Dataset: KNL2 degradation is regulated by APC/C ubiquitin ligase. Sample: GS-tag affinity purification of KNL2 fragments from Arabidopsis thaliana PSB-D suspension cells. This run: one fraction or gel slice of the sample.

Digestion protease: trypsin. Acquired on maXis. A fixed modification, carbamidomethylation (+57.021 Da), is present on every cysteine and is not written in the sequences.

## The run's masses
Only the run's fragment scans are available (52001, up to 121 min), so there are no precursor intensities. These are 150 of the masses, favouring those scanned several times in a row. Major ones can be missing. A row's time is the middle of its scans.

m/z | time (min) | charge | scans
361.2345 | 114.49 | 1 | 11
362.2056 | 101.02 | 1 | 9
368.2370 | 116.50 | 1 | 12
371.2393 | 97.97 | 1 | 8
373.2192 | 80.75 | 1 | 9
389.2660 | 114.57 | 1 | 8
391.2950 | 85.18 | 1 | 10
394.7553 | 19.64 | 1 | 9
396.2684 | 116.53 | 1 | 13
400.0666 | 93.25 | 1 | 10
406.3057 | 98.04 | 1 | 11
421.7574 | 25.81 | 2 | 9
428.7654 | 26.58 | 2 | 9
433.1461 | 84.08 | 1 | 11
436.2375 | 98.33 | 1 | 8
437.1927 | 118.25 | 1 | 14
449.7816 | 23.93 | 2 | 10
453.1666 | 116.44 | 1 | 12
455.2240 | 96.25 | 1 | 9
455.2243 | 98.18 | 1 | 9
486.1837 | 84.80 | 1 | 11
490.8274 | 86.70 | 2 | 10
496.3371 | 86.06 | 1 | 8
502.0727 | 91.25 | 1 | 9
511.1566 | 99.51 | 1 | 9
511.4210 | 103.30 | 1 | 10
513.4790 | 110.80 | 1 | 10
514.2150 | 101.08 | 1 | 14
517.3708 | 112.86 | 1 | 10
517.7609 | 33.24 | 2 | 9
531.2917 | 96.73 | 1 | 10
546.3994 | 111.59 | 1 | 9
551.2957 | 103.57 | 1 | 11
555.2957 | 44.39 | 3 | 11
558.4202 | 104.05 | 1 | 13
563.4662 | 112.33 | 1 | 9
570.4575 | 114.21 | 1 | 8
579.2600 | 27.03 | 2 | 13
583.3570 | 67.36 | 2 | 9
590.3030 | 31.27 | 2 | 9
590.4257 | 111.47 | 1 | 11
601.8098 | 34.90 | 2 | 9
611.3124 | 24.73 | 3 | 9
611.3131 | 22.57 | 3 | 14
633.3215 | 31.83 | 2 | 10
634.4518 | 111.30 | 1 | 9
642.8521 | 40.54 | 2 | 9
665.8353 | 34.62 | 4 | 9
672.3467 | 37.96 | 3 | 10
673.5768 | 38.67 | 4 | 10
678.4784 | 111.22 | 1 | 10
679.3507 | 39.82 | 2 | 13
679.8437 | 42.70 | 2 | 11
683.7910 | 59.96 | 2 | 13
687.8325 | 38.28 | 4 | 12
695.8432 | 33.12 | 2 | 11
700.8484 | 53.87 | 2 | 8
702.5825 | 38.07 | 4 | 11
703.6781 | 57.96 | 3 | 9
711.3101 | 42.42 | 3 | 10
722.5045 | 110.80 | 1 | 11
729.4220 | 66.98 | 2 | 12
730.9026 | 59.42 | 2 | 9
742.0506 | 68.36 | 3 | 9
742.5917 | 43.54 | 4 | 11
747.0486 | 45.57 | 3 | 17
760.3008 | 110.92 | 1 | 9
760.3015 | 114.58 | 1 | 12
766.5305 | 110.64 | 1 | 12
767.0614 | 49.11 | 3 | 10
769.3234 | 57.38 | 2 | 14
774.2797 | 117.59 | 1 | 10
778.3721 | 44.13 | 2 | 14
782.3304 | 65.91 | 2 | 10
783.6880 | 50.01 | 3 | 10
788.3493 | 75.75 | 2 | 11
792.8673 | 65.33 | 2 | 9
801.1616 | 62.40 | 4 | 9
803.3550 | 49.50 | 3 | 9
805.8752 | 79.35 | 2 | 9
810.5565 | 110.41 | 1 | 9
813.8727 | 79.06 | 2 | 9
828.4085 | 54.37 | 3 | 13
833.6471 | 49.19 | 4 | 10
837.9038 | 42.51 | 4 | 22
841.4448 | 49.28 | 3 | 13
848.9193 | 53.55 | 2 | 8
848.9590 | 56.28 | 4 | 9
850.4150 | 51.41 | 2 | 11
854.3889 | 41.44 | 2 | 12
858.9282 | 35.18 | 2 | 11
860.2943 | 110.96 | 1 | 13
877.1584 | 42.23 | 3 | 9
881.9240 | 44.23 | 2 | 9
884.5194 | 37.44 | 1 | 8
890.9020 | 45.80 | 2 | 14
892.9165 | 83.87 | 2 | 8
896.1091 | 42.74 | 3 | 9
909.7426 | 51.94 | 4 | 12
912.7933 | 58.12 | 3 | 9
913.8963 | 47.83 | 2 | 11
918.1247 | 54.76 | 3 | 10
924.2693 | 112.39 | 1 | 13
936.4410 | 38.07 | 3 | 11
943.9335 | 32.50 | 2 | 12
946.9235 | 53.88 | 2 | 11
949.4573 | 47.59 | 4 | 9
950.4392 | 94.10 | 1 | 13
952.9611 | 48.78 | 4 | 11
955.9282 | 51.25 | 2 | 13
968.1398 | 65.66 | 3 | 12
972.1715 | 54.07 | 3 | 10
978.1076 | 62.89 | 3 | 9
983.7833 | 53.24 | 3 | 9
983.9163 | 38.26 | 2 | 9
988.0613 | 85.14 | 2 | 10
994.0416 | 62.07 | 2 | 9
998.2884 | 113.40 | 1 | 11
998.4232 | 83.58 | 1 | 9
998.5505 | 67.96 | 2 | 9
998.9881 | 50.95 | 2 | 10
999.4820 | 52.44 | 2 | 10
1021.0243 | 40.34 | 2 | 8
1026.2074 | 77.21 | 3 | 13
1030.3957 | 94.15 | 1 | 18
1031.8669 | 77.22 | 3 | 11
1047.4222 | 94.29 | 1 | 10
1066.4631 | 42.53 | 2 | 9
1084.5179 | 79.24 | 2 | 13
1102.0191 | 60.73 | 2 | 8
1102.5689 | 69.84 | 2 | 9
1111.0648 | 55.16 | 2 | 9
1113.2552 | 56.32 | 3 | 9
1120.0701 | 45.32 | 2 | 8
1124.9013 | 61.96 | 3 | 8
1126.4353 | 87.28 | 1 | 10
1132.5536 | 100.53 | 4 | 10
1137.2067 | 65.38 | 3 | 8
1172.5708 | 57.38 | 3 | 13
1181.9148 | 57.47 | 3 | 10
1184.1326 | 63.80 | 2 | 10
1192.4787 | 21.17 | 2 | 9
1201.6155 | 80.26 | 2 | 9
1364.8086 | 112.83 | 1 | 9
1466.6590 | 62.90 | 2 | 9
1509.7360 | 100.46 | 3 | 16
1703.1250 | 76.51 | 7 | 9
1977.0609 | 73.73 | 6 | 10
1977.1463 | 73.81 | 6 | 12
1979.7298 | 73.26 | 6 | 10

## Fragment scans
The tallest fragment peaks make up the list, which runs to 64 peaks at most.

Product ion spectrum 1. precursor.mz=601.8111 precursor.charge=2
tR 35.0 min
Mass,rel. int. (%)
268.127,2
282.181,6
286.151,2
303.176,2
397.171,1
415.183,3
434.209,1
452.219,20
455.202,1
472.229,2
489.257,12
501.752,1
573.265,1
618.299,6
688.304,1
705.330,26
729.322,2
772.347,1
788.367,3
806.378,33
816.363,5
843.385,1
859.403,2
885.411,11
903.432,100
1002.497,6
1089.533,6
Fragment matches: 303.176 [y2+ +QR]; 489.257 [y3+ +W]; 618.299 [y4+ +E]; 705.330 [y5+ +S]; 806.378 [y6+ +T]; 903.432 [y7+ +P]; 452.219 [y7++]; 1002.497 [y8+ +V]; 501.752 [y8++]; 1089.533 [y9+ +S]; 286.151 [y2-NH3+]; 472.229 [y3-NH3+]; 688.304 [y5-NH3+]; 788.367 [y6-H2O+]; 282.181 [b3-H2O+]; 415.183 [int. PTSE]; 729.322 [int. PTSEWQ]
ID: LSVPTSEWQR
Match confidence: 99%

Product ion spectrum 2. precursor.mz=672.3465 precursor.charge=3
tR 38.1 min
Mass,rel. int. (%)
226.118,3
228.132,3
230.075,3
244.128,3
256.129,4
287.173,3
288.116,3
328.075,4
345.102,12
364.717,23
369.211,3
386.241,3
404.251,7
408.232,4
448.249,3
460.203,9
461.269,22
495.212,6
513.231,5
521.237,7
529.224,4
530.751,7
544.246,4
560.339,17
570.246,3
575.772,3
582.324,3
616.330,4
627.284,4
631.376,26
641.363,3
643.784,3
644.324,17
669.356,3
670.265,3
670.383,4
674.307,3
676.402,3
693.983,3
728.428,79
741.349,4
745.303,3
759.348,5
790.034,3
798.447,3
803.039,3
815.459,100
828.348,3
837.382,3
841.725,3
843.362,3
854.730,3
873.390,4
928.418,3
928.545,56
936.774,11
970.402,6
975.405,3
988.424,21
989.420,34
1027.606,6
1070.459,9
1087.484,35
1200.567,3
Fragment matches: 404.251 [y4+]; 461.269 [y5+ +G]; 560.339 [y6+ +V]; 631.376 [y7+ +A]; 728.428 [y8+ +P]; 364.717 [y8++]; 815.459 [y9+ +S]; 408.232 [y9++]; 928.545 [y10+ +I]; 1027.606 [y11+ +V]; 244.128 [b2+ +DK]; 460.203 [b4+ +SE]; 644.324 [b6+ +AI]; 759.348 [b7+ +D]; 873.390 [b8+ +N]; 988.424 [b9+ +D]; 1087.484 [b10+ +V]; 544.246 [b10++]; 1200.567 [b11+ +I]; 386.241 [y4-H2O+]; 226.118 [b2-H2O+]; 513.231 [b5-H2O+]; 741.349 [b7-H2O+]; 970.402 [b9-H2O+]; 1070.459 [b10-NH3+]; 616.330 [a6+]; 228.132 [int. AVG]; 230.075 [int. DN]; 256.129 [int. SPA]; 288.116 [int. SEA]; 345.102 [int. DND]; 369.211 [int. ISPA]
ID: DKSEAIDNDVISPAVGSGIK
Match confidence: 99%

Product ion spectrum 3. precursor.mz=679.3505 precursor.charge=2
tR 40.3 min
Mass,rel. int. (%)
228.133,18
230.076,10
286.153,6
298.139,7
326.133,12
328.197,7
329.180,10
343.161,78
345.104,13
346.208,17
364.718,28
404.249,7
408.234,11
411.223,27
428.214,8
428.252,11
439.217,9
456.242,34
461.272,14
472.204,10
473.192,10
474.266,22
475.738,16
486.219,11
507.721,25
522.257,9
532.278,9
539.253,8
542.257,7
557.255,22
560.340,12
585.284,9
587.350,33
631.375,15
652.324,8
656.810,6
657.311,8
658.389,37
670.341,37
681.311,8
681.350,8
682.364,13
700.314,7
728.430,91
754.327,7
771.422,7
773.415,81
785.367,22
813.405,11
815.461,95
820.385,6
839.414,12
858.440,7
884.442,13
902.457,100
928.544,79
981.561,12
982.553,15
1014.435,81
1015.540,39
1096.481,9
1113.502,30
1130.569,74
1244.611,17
Fragment matches: 346.208 [y3+ +QAK]; 474.266 [y4+ +Q]; 587.350 [y5+ +L]; 658.389 [y6+ +A]; 773.415 [y7+ +D]; 902.457 [y8+ +E]; 1015.540 [y9+ +L]; 1130.569 [y10+ +D]; 1244.611 [y11+ +N]; 228.133 [b2+ +LN]; 343.161 [b3+ +D]; 456.242 [b4+ +L]; 585.284 [b5+ +E]; 700.314 [b6+ +D]; 884.442 [b8+ +AL]; 328.197 [y3-H2O+]; 329.180 [y3-NH3+]; 326.133 [b3-NH3+]; 439.217 [b4-NH3+]; 754.327 [b7-NH3+]; 428.252 [a4+]; 670.341 [p-H2O++]; 230.076 [int. ND]; 428.214 [int. DALQ]; 472.204 [int. NDLE]
ID: LNDLEDALQQAK
Match confidence: 99%

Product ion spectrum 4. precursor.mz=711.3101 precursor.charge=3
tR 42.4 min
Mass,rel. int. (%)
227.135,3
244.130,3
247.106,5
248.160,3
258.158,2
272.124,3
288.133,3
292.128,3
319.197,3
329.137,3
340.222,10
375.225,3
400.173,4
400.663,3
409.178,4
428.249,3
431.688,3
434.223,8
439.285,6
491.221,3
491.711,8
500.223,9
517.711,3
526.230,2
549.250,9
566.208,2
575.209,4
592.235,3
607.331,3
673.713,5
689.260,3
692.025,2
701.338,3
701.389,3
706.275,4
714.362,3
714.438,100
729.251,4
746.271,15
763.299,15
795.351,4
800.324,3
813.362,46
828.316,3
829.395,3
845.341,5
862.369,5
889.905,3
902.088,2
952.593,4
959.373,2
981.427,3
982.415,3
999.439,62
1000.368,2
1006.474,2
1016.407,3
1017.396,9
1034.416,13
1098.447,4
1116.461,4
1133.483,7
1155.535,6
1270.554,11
Fragment matches: 248.160 [y2+ +TK]; 319.197 [y3+ +A]; 434.223 [y4+ +D]; 549.250 [y5+ +D]; 813.362 [y7+ +TY]; 999.439 [y8+ +W]; 500.223 [y8++]; 1155.535 [y10+ +GV]; 1270.554 [y11+ +D]; 292.128 [b2+ +QY]; 592.235 [b5+ +AND]; 706.275 [b6+ +N]; 763.299 [b7+ +G]; 862.369 [b8+ +V]; 1034.416 [b10+ +DG]; 1133.483 [b11+ +V]; 795.351 [y7-H2O+]; 981.427 [y8-H2O+]; 982.415 [y8-NH3+]; 491.221 [y8-H2O++]; 491.711 [y8-NH3++]; 575.209 [b5-NH3+]; 746.271 [b7-NH3+]; 845.341 [b8-NH3+]; 1016.407 [b10-H2O+]; 1017.396 [b10-NH3+]; 1116.461 [b11-NH3+]; 272.124 [int. GVD]; 288.133 [int. WT]
ID: QYANDNGVDGVWTYDDATK
Match confidence: 99%

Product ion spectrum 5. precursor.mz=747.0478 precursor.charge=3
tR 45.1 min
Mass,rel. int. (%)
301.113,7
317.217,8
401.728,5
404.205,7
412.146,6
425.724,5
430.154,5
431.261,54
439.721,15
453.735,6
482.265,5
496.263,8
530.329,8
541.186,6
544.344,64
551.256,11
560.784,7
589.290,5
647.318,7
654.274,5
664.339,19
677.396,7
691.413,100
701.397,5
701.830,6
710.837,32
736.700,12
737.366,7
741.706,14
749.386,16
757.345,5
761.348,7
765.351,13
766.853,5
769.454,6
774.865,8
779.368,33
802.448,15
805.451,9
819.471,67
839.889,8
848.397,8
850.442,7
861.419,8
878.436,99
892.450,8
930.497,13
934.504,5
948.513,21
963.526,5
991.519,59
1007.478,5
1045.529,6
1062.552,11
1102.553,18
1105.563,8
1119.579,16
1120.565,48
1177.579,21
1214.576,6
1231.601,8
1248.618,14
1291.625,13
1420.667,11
Fragment matches: 819.471 [y7+]; 1062.552 [y10+ +DAG]; 948.513 [y18++]; 1177.579 [b11+]; 589.290 [b11++]; 1420.667 [b14+ +DAG]; 710.837 [b14++]; 802.448 [y7-NH3+]; 401.728 [y7-NH3++]; 930.497 [y9-NH3+]; 1045.529 [y10-NH3+]; 701.830 [b14-H2O++]; 301.113 [int. DAGG]
ID: DVEHNAADVIIDAGGTWKVTK
Match confidence: 50%
Other candidates: DVEHNAADVIIADGGTWKVTK - 5%
Two adjacent residues could be the other way round.

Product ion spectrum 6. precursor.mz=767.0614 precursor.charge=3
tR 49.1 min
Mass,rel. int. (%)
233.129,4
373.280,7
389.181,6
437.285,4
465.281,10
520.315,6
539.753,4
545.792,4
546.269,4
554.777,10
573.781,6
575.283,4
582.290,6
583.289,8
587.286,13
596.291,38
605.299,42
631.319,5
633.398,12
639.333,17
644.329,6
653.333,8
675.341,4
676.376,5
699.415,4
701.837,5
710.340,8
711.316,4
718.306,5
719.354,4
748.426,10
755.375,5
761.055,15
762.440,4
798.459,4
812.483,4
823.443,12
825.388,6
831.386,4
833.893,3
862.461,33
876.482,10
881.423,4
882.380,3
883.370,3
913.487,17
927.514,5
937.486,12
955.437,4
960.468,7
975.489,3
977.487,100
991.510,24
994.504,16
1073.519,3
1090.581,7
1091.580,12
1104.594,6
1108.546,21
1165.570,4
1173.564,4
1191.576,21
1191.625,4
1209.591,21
Fragment matches: 373.280 [y3+ +LIK]; 520.315 [y4+ +M(ox)]; 633.398 [y5+ +I]; 748.426 [y6+ +D]; 862.461 [y7+ +N]; 977.487 [y8+ +D]; 1090.581 [y9+ +L]; 545.792 [y9++]; 1191.625 [y10+ +T]; 653.333 [y11++ +N]; 465.281 [b4+]; 676.376 [b6+ +PN]; 823.443 [b7+ +F]; 937.486 [b8+ +N]; 994.504 [b9+ +G]; 1108.546 [b10+ +N]; 554.777 [b10++]; 1209.591 [b11+ +T]; 605.299 [b11++]; 719.354 [b13++ +LD]; 833.893 [b15++ +ND]; 960.468 [y8-NH3+]; 644.329 [y11-H2O++]; 546.269 [b10-NH3++]; 1191.576 [b11-H2O+]; 596.291 [b11-H2O++]; 825.388 [b15-NH3++]; 881.423 [b16-H2O++]; 955.437 [b17-NH3++]; 437.285 [a4+]; 761.055 [p-H2O+++]
ID: IITHPNFNGNTLDNDIM(ox)LIK
Match confidence: 99%

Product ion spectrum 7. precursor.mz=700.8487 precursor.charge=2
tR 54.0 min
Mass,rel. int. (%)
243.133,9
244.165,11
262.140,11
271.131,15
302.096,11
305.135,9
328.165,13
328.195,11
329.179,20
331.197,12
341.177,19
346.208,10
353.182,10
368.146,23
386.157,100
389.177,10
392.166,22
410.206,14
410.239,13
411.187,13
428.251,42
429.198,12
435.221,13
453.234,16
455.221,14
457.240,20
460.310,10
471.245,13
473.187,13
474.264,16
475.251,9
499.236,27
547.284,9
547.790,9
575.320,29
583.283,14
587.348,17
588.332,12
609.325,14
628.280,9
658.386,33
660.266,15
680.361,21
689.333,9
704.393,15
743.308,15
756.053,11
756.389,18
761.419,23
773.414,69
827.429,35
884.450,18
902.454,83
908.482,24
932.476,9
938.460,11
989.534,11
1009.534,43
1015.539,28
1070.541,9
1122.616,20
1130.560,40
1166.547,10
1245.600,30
Fragment matches: 244.165 [y2+ +PK]; 331.197 [y3+ +S]; 428.251 [y4+ +P]; 575.320 [y5+ +F]; 761.419 [y7+ +SV]; 908.482 [y8+ +F]; 1009.534 [y9+ +T]; 1122.616 [y10+ +L]; 392.166 [b3+ +M(ox)ML]; 410.239 [y4-H2O+]; 435.221 [int. TFSV]
ID: M(ox)MLTFSVFPSPK
Match confidence: 65%
Other candidates: MM(ox)LTFSVFPSPK - 35%
Same sequence; the site is what is uncertain.

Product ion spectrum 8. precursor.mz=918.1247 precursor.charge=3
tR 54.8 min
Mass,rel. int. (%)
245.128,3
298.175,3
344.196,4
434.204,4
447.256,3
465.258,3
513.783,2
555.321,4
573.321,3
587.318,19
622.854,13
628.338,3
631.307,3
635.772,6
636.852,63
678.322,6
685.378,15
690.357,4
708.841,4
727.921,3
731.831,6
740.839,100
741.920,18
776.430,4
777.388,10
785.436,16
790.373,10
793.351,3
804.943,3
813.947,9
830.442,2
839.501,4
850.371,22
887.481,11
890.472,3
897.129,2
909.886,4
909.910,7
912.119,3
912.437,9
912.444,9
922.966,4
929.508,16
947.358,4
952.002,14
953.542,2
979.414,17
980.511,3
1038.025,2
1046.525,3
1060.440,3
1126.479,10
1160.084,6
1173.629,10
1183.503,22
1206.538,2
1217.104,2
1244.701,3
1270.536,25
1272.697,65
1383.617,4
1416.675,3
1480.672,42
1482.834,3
Fragment matches: 678.322 [y5+]; 793.351 [y6+ +D]; 850.371 [y7+ +G]; 979.414 [y8+ +E]; 1126.479 [y9+ +F]; 1183.503 [y10+ +G]; 1270.536 [y11+ +S]; 635.772 [y11++]; 1383.617 [y12+ +I]; 1480.672 [y13+ +P]; 740.839 [y13++]; 790.373 [y14++ +V]; 912.437 [y16++ +PF]; 1160.084 [y20++]; 1217.104 [y21++ +N]; 434.204 [b4+]; 929.508 [b8+]; 465.258 [b8++]; 513.783 [b9++ +P]; 1173.629 [b10+ +F]; 587.318 [b10++]; 1272.697 [b11+ +V]; 636.852 [b11++]; 685.378 [b12++ +P]; 1482.834 [b13+ +I]; 741.920 [b13++]; 785.436 [b14++ +S]; 813.947 [b15++ +G]; 887.481 [b16++ +F]; 952.002 [b17++ +E]; 980.511 [b18++ +G]; 1038.025 [b19++ +D]; 1206.538 [y11-CH4SO+]; 1416.675 [y13-CH4SO+]; 708.841 [y13-CH4SO++]; 731.831 [y13-H2O++]; 628.338 [b11-NH3++]; 776.430 [b14-H2O++]; 804.943 [b15-H2O++]; 1244.701 [a11+]; 912.119 [p-H2O+++]; 912.444 [p-NH3+++]; 245.128 [int. PF]; 298.175 [int. PIS]; 344.196 [int. PFV]; 631.307 [int. PISGFE]
ID: VGYNPDK(me3)IPFVPISGFEGDNM(ox)IER
Match confidence: 85%

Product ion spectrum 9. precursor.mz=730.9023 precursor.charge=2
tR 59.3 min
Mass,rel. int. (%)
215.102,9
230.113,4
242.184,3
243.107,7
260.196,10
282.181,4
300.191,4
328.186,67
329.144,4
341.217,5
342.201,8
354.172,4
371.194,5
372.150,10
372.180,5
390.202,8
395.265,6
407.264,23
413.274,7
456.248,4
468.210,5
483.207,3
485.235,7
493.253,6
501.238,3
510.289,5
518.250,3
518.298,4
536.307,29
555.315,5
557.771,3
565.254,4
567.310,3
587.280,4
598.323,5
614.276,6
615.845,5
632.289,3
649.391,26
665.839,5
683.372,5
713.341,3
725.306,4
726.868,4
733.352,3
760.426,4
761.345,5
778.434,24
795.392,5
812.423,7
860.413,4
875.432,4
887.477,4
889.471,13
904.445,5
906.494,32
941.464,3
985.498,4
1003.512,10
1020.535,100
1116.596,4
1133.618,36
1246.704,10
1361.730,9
Fragment matches: 260.196 [y2+ +LK]; 407.264 [y3+ +F]; 536.307 [y4+ +E]; 649.391 [y5+ +I]; 778.434 [y6+ +E]; 906.494 [y7+ +Q]; 1020.535 [y8+ +N]; 1133.618 [y9+ +L]; 567.310 [y9++]; 1246.704 [y10+ +L]; 1361.730 [y11+ +D]; 215.102 [b2+ +VD]; 328.186 [b3+ +L]; 555.315 [b5+ +LN]; 683.372 [b6+ +Q]; 518.298 [y4-H2O+]; 760.426 [y6-H2O+]; 889.471 [y7-NH3+]; 1003.512 [y8-NH3+]; 1116.596 [y9-NH3+]; 795.392 [b7-NH3+]; 300.191 [a3+]; 243.107 [int. NQ]; 341.217 [int. LLN]; 342.201 [int. DLL]; 371.194 [int. QEI]; 372.150 [int. NQE]; 390.202 [int. IEF]; 456.248 [int. DLLN]; 485.235 [int. LNQE]
ID: VDLLNQEIEFLK
Match confidence: 99%

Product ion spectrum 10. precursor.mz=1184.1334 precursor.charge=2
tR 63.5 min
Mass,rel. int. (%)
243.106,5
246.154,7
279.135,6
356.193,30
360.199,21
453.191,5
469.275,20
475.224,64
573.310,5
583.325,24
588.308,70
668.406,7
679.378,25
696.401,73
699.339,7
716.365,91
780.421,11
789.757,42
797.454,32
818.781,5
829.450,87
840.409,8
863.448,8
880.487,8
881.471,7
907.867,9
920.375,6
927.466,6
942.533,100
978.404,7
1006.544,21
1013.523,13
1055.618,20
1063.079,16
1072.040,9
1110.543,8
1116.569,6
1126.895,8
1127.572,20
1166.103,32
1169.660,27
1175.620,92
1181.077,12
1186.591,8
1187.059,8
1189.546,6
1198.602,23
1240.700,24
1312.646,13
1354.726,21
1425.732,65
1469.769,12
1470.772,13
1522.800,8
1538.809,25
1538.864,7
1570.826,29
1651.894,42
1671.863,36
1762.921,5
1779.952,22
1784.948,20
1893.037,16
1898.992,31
Fragment matches: 246.154 [y2+ +AR]; 360.199 [y3+ +N]; 475.224 [y4+ +D]; 588.308 [y5+ +I]; 716.365 [y6+ +Q]; 829.450 [y7+ +L]; 942.533 [y8+ +L]; 1055.618 [y9+ +I]; 1169.660 [y10+ +N]; 1240.700 [y11+ +A]; 1354.726 [y12+ +N]; 1469.769 [y13+ +D]; 1570.826 [y14+ +T]; 1671.863 [y15+ +T]; 1784.948 [y16+ +L]; 1898.992 [y17+ +N]; 1006.544 [y18++ +L]; 1063.079 [y19++ +I]; 243.106 [b2+ +NQ]; 356.193 [b3+ +I]; 469.275 [b4+ +L]; 583.325 [b5+ +N]; 696.401 [b6+ +L]; 797.454 [b7+ +T]; 1013.523 [b9+ +TD]; 1127.572 [b10+ +N]; 1198.602 [b11+ +A]; 1312.646 [b12+ +N]; 1425.732 [b13+ +I]; 1538.809 [b14+ +L]; 1651.894 [b15+ +L]; 1779.952 [b16+ +Q]; 1893.037 [b17+ +I]; 699.339 [y6-NH3+]; 679.378 [b6-NH3+]; 780.421 [b7-NH3+]; 880.487 [b8-H2O+]; 881.471 [b8-NH3+]; 1110.543 [b10-NH3+]; 1762.921 [b16-NH3+]; 668.406 [a6+]; 1175.620 [p-NH3++]; 1470.772 [y13+ 13C]
ID: NQILNLTTDNANILLQIDNAR
Match confidence: 99%

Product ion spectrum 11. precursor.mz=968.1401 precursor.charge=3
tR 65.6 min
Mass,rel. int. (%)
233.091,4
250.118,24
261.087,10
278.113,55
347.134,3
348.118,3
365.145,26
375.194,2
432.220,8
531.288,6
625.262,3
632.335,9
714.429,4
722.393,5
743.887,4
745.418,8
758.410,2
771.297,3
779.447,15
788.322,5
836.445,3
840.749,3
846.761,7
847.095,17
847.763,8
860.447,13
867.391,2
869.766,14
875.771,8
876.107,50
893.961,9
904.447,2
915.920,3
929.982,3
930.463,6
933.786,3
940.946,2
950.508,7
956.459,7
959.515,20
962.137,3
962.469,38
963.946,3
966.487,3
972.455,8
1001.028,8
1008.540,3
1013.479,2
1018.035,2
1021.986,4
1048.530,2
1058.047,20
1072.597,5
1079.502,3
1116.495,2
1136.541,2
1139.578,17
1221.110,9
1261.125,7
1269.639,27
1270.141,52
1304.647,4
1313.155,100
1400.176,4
Fragment matches: 375.194 [y3+ +NNK]; 432.220 [y4+ +G]; 531.288 [y5+ +V]; 632.335 [y6+ +T]; 745.418 [y7+ +L]; 860.447 [y8+ +D]; 959.515 [y9+ +V]; 1072.597 [y10+ +I]; 722.393 [y13++ +KDQ]; 836.445 [y15++ +DL]; 893.961 [y16++ +D]; 950.508 [y17++ +I]; 1001.028 [y18++ +T]; 1058.047 [y19++ +N]; 1139.578 [y20++ +Y]; 1221.110 [y21++ +Y]; 1269.639 [y22++ +P]; 846.761 [y22+++]; 1313.155 [y23++ +S]; 875.771 [y23+++]; 278.113 [b2+ +NY]; 365.145 [b3+ +S]; 625.262 [b5+ +PY]; 788.322 [b6+ +Y]; 1116.495 [b9+ +NTI]; 915.920 [b15++]; 972.455 [b16++ +I]; 1021.986 [b17++ +V]; 1079.502 [b18++ +D]; 1261.125 [y22-NH3++]; 1304.647 [y23-NH3++]; 261.087 [b2-NH3+]; 347.134 [b3-H2O+]; 348.118 [b3-NH3+]; 771.297 [b6-NH3+]; 963.946 [b16-NH3++]; 1013.479 [b17-NH3++]; 250.118 [a2+]; 962.137 [p-H2O+++]; 962.469 [p-NH3+++]; 847.095 [y22+++ 13C]; 1270.141 [y22++ 13C]
ID: NYSPYYNTIDDLKDQIVDLTVGNNK
Match confidence: 99%

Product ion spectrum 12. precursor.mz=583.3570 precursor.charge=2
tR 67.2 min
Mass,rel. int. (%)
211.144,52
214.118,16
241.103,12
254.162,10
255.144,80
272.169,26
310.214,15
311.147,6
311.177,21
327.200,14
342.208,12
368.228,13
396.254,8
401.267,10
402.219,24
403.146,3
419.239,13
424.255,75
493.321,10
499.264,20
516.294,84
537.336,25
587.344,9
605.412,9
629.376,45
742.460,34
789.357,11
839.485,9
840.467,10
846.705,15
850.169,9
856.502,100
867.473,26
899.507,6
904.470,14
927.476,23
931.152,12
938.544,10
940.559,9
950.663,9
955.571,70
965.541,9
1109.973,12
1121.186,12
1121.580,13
Fragment matches: 272.169 [y2+ +PR]; 419.239 [y3+ +F]; 516.294 [y4+ +P]; 629.376 [y5+ +I]; 742.460 [y6+ +L]; 856.502 [y7+ +N]; 955.571 [y8+ +V]; 211.144 [b2+ +(+26)-LA]; 310.214 [b3+ +V]; 424.255 [b4+ +N]; 537.336 [b5+ +L]; 254.162 [y2-H2O+]; 255.144 [y2-NH3+]; 499.264 [y4-NH3+]; 938.544 [y8-NH3+]; 214.118 [int. VN]; 327.200 [int. VNL]
ID: (+26)-LAVNLIPFPR
Match confidence: 90%

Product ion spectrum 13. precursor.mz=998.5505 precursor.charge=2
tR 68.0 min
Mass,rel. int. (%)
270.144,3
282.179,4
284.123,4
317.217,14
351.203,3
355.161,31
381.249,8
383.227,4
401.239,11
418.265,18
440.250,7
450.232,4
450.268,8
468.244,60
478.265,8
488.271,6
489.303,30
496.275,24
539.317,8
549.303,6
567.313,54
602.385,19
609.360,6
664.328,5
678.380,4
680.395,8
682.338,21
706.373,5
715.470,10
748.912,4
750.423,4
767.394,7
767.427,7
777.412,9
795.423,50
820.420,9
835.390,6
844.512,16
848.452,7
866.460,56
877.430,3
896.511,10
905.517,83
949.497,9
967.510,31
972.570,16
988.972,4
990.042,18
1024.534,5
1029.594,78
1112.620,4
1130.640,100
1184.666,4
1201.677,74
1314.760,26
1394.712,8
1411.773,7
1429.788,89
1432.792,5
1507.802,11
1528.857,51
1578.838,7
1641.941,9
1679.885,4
Fragment matches: 317.217 [y3+ +GIK]; 418.265 [y4+ +T]; 489.303 [y5+ +A]; 602.385 [y6+ +L]; 715.470 [y7+ +I]; 844.512 [y8+ +E]; 972.570 [y9+ +Q]; 1029.594 [y10+ +G]; 1130.640 [y11+ +T]; 1201.677 [y12+ +A]; 1314.760 [y13+ +L]; 1429.788 [y14+ +D]; 1528.857 [y15+ +V]; 1641.941 [y16+ +L]; 905.517 [y18++ +PA]; 284.123 [b3+ +DAP]; 355.161 [b4+ +A]; 468.244 [b5+ +L]; 567.313 [b6+ +V]; 682.338 [b7+ +D]; 795.423 [b8+ +L]; 866.460 [b9+ +A]; 967.510 [b10+ +T]; 1024.534 [b11+ +G]; 1394.712 [b14+ +QEI]; 1507.802 [b15+ +L]; 1578.838 [b16+ +A]; 1679.885 [b17+ +T]; 401.239 [y4-NH3+]; 1112.620 [y11-H2O+]; 1411.773 [y14-H2O+]; 896.511 [y18-H2O++]; 450.232 [b5-H2O+]; 549.303 [b6-H2O+]; 664.328 [b7-H2O+]; 777.412 [b8-H2O+]; 848.452 [b9-H2O+]; 949.497 [b10-H2O+]; 440.250 [a5+]; 539.317 [a6+]; 767.427 [a8+]; 990.042 [p-NH3++]; 282.179 [int. PAL]; 381.249 [int. PALV]; 496.275 [int. PALVD]; 609.360 [int. PALVDL]
ID: DAPALVDLATGQEILATGIK
Match confidence: 99%

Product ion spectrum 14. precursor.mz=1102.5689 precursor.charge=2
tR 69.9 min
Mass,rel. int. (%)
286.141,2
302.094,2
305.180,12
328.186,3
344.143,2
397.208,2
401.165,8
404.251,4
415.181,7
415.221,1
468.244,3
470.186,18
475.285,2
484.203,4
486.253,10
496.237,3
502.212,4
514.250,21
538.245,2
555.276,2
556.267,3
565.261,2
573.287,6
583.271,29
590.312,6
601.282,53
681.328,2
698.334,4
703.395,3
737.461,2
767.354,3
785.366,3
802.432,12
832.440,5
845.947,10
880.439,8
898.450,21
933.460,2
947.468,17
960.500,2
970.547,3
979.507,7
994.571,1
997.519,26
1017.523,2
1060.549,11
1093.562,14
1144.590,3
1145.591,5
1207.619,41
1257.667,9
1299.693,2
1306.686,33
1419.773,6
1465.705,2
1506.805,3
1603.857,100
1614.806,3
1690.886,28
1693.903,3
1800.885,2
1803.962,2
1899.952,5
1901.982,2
Fragment matches: 305.180 [y3+ +GTK]; 404.251 [y4+ +V]; 475.285 [y5+ +A]; 590.312 [y6+ +D]; 703.395 [y7+ +I]; 832.440 [y8+ +E]; 947.468 [y9+ +D]; 1060.549 [y10+ +I]; 1207.619 [y11+ +F]; 1306.686 [y12+ +V]; 1419.773 [y13+ +I]; 1506.805 [y14+ +S]; 1603.857 [y15+ +P]; 802.432 [y15++]; 1690.886 [y16+ +S]; 845.947 [y16++]; 1803.962 [y17+ +L]; 1017.523 [y19++ +DD]; 286.141 [b3+ +VAD]; 401.165 [b4+ +D]; 514.250 [b5+ +L]; 601.282 [b6+ +S]; 698.334 [b7+ +P]; 785.366 [b8+ +S]; 898.450 [b9+ +I]; 997.519 [b10+ +V]; 1144.590 [b11+ +F]; 1257.667 [b12+ +I]; 1800.885 [b17+]; 1899.952 [b18+ +V]; 573.287 [y6-NH3+]; 1901.982 [y18-NH3+]; 496.237 [b5-H2O+]; 583.271 [b6-H2O+]; 767.354 [b8-H2O+]; 880.439 [b9-H2O+]; 979.507 [b10-H2O+]; 486.253 [a5+]; 1093.562 [p-H2O++]; 344.143 [int. DDL]; 415.181 [int. ADDL]
ID: VADDLSPSIVFIDEIDAVGTK
Match confidence: 99%

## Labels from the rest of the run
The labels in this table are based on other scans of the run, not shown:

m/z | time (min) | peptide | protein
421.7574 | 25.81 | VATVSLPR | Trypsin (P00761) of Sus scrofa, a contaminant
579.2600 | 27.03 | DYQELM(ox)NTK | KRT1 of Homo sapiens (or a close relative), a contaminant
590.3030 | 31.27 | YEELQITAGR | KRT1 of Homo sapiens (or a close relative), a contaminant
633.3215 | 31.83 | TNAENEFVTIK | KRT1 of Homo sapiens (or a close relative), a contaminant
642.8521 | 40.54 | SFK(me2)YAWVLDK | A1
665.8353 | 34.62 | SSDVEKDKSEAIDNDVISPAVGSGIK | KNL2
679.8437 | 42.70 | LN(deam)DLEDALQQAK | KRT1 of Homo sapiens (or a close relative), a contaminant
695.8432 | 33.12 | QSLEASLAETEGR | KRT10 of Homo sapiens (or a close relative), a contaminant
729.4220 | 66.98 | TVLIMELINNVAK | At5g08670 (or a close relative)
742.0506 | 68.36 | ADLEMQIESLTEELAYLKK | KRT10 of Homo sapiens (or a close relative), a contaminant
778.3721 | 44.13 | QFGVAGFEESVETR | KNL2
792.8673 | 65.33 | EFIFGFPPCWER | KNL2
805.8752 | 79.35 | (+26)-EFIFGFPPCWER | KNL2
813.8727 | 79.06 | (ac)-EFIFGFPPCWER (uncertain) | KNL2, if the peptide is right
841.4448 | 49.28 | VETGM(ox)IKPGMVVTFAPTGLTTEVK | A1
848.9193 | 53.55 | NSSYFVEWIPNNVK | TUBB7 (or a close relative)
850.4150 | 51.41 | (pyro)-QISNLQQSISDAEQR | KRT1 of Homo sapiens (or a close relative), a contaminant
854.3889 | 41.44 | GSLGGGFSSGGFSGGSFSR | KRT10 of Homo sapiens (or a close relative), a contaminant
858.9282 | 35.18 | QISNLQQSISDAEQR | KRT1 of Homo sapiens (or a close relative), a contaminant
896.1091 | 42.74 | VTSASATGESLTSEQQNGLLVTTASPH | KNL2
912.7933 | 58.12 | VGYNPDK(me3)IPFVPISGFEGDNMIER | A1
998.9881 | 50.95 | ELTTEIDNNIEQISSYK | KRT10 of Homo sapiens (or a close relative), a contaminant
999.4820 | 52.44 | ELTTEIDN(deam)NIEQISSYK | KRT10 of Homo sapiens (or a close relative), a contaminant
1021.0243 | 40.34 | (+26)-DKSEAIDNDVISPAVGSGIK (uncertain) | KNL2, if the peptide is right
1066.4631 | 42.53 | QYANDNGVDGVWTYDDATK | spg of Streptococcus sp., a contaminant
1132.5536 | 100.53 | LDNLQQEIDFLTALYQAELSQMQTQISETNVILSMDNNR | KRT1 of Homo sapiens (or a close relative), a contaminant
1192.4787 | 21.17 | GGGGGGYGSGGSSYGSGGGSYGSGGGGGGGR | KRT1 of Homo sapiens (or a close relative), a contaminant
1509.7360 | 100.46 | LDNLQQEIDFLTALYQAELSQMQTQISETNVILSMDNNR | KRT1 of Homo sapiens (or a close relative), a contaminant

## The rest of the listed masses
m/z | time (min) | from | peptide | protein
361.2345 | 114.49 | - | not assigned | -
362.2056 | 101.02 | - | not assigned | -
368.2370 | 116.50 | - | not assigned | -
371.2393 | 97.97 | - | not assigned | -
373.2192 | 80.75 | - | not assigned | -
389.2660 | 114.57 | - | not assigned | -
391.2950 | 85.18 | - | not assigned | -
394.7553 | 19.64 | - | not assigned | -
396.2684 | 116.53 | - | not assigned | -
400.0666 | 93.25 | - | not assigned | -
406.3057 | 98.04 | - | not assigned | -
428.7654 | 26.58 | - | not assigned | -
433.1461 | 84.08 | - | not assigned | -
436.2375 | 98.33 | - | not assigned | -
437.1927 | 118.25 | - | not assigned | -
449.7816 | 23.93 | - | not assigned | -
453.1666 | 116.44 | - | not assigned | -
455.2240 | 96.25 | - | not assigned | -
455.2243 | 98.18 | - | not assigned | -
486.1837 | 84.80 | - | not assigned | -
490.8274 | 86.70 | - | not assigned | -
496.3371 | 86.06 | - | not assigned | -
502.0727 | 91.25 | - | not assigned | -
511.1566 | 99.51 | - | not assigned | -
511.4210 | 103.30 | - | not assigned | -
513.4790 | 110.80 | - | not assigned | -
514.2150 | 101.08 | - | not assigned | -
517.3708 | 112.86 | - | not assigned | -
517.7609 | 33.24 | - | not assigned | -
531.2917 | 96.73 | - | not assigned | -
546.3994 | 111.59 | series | likely an ethoxylated polymer, in a series with steps of C2H4O | -
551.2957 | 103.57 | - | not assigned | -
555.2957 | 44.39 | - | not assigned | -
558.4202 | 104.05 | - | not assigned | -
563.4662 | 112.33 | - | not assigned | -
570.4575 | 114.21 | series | likely an ethoxylated polymer, in a series with steps of C2H4O | -
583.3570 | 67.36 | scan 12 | (+26)-LAVNLIPFPR | TUBB7 (or a close relative)
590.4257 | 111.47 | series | likely an ethoxylated polymer, in a series with steps of C2H4O | -
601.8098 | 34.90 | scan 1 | LSVPTSEWQR | -
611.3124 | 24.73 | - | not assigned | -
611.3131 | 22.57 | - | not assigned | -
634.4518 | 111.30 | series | likely an ethoxylated polymer, in a series with steps of C2H4O | -
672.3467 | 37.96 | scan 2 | DKSEAIDNDVISPAVGSGIK | KNL2
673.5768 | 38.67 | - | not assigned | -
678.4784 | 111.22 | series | likely an ethoxylated polymer, in a series with steps of C2H4O | -
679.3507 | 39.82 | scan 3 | LNDLEDALQQAK | KRT1 of Homo sapiens (or a close relative), a contaminant
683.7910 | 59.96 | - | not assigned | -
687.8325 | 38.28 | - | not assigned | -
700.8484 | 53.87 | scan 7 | M(ox)MLTFSVFPSPK (site uncertain) | TUBB3 (or a close relative)
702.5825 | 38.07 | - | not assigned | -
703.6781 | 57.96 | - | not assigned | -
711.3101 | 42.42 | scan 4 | QYANDNGVDGVWTYDDATK | spg of Streptococcus sp., a contaminant
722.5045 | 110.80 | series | likely an ethoxylated polymer, in a series with steps of C2H4O | -
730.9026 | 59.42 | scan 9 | VDLLNQEIEFLK | KRT2 of Homo sapiens (or a close relative), a contaminant
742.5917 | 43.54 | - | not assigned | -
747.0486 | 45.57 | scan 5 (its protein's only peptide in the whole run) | DVEHNAADVIIDAGGTWKVTK (uncertain) | PIAL2, if the peptide is right (rests on one peptide)
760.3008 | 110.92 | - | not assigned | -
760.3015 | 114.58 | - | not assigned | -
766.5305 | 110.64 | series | likely an ethoxylated polymer, in a series with steps of C2H4O | -
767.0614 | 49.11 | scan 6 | IITHPNFNGNTLDNDIM(ox)LIK | Trypsin (P00761) of Sus scrofa, a contaminant
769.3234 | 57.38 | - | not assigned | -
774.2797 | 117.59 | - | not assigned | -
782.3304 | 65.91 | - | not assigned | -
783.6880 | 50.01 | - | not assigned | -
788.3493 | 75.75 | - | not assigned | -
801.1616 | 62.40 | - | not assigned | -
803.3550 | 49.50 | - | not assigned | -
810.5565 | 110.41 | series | likely an ethoxylated polymer, in a series with steps of C2H4O | -
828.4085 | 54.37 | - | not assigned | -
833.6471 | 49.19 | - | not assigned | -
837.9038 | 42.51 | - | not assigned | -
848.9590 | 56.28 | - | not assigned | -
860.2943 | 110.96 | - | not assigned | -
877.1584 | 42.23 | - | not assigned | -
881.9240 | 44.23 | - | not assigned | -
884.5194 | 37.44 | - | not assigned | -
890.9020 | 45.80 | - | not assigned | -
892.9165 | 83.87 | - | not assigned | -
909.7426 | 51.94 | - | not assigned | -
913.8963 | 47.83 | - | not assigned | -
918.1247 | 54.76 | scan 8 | VGYNPDK(me3)IPFVPISGFEGDNM(ox)IER | A1
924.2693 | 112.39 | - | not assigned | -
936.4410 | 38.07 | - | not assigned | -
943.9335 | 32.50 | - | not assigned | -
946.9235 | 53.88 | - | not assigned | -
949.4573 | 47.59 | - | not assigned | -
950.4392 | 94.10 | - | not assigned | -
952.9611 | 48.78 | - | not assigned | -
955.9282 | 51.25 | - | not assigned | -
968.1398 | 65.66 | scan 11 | NYSPYYNTIDDLKDQIVDLTVGNNK | KRT9 of Homo sapiens (or a close relative), a contaminant
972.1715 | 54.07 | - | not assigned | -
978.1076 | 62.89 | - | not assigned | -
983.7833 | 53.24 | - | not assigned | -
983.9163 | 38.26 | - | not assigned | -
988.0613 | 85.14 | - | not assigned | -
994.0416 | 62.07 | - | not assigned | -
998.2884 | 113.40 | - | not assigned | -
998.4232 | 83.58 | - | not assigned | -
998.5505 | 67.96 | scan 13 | DAPALVDLATGQEILATGIK | At5g08670 (or a close relative)
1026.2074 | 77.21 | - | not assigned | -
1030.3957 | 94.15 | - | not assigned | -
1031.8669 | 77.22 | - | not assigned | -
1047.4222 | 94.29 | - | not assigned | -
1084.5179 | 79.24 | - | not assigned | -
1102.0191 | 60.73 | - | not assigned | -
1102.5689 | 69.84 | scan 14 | VADDLSPSIVFIDEIDAVGTK | RPT2A (or a close relative)
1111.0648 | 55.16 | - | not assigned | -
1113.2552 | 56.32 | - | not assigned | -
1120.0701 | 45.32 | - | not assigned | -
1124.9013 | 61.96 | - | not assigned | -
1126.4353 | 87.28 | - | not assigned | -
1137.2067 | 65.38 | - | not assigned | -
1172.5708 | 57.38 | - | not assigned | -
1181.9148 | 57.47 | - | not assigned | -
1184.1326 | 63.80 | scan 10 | NQILNLTTDNANILLQIDNAR | KRT10 of Homo sapiens (or a close relative), a contaminant
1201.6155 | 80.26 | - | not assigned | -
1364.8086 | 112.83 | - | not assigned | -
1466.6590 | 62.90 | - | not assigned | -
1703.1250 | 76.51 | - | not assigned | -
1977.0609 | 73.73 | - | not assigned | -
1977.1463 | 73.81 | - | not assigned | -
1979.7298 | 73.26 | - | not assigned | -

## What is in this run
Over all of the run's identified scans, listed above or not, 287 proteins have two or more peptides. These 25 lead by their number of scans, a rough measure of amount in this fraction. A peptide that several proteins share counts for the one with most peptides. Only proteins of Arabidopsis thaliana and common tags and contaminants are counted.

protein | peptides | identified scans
Trypsin (P00761, Sus scrofa), a common contaminant | 21 | 482
Keratin, type II cytoskeletal 1 (KRT1, P04264, Homo sapiens), a common contaminant | 37 | 407
Kinetochore-associated protein KNL-2 homolog (KNL2, F4KCE9) | 34 | 309
Keratin, type I cytoskeletal 10 (KRT10, P13645, Homo sapiens), a common contaminant | 37 | 297
Keratin, type I cytoskeletal 9 (KRT9, P35527, Homo sapiens), a common contaminant | 34 | 219
Tubulin beta-7 chain (TUBB7, P29515) | 30 | 178
Elongation factor 1-alpha 1 (A1, P0DH99) | 27 | 175
Beta-galactosidase (lacZ, P00722, Escherichia coli) | 7 | 131
Keratin, type II cytoskeletal 2 epidermal (KRT2, P35908, Homo sapiens), a common contaminant | 28 | 124
ATP synthase subunit beta-1, mitochondrial (At5g08670, P83483) (or a close relative) | 18 | 83
60S ribosomal export protein NMD3 (AT9943_LOCUS6298, A0A7G2EB84) | 18 | 77
26S proteasome regulatory subunit 4 homolog A (RPT2A, Q9SZD4) | 14 | 73
ATP synthase subunit alpha, mitochondrial (ATPA, P92549) | 18 | 60
DEAD-box ATP-dependent RNA helicase 53, mitochondrial (RH53, Q9LUW5) | 18 | 59
Importin subunit alpha-2 (IMPA2, F4JL11) | 18 | 58
Immunoglobulin G-binding protein G (spg, P06654, Streptococcus sp.), a common contaminant | 2 | 52
SART-1 family protein DOT2 (DOT2, Q9LFE0) | 17 | 50
Amidophosphoribosyltransferase 1, chloroplastic (ASE1, Q9SI61) | 15 | 47
T-complex protein 1 subunit beta (CCT2, Q940P8) | 13 | 44
26S proteasome non-ATPase regulatory subunit 3 homolog A (RPN3A, Q9LNU4) | 15 | 39
RuvB-like protein 1 (RIN1, Q9FMR9) | 15 | 38
T-complex protein 1 subunit alpha (CCT1, P28769) | 13 | 38
Nucleosome assembly protein 1;2 (NAP1;2, Q9ZUP3) | 12 | 38
Keratin, type II cytoskeletal 6A (KRT6A, P02538, Homo sapiens), a common contaminant | 12 | 38
Tubulin beta-3 chain (TUBB3, Q9ASR0) | 8 | 37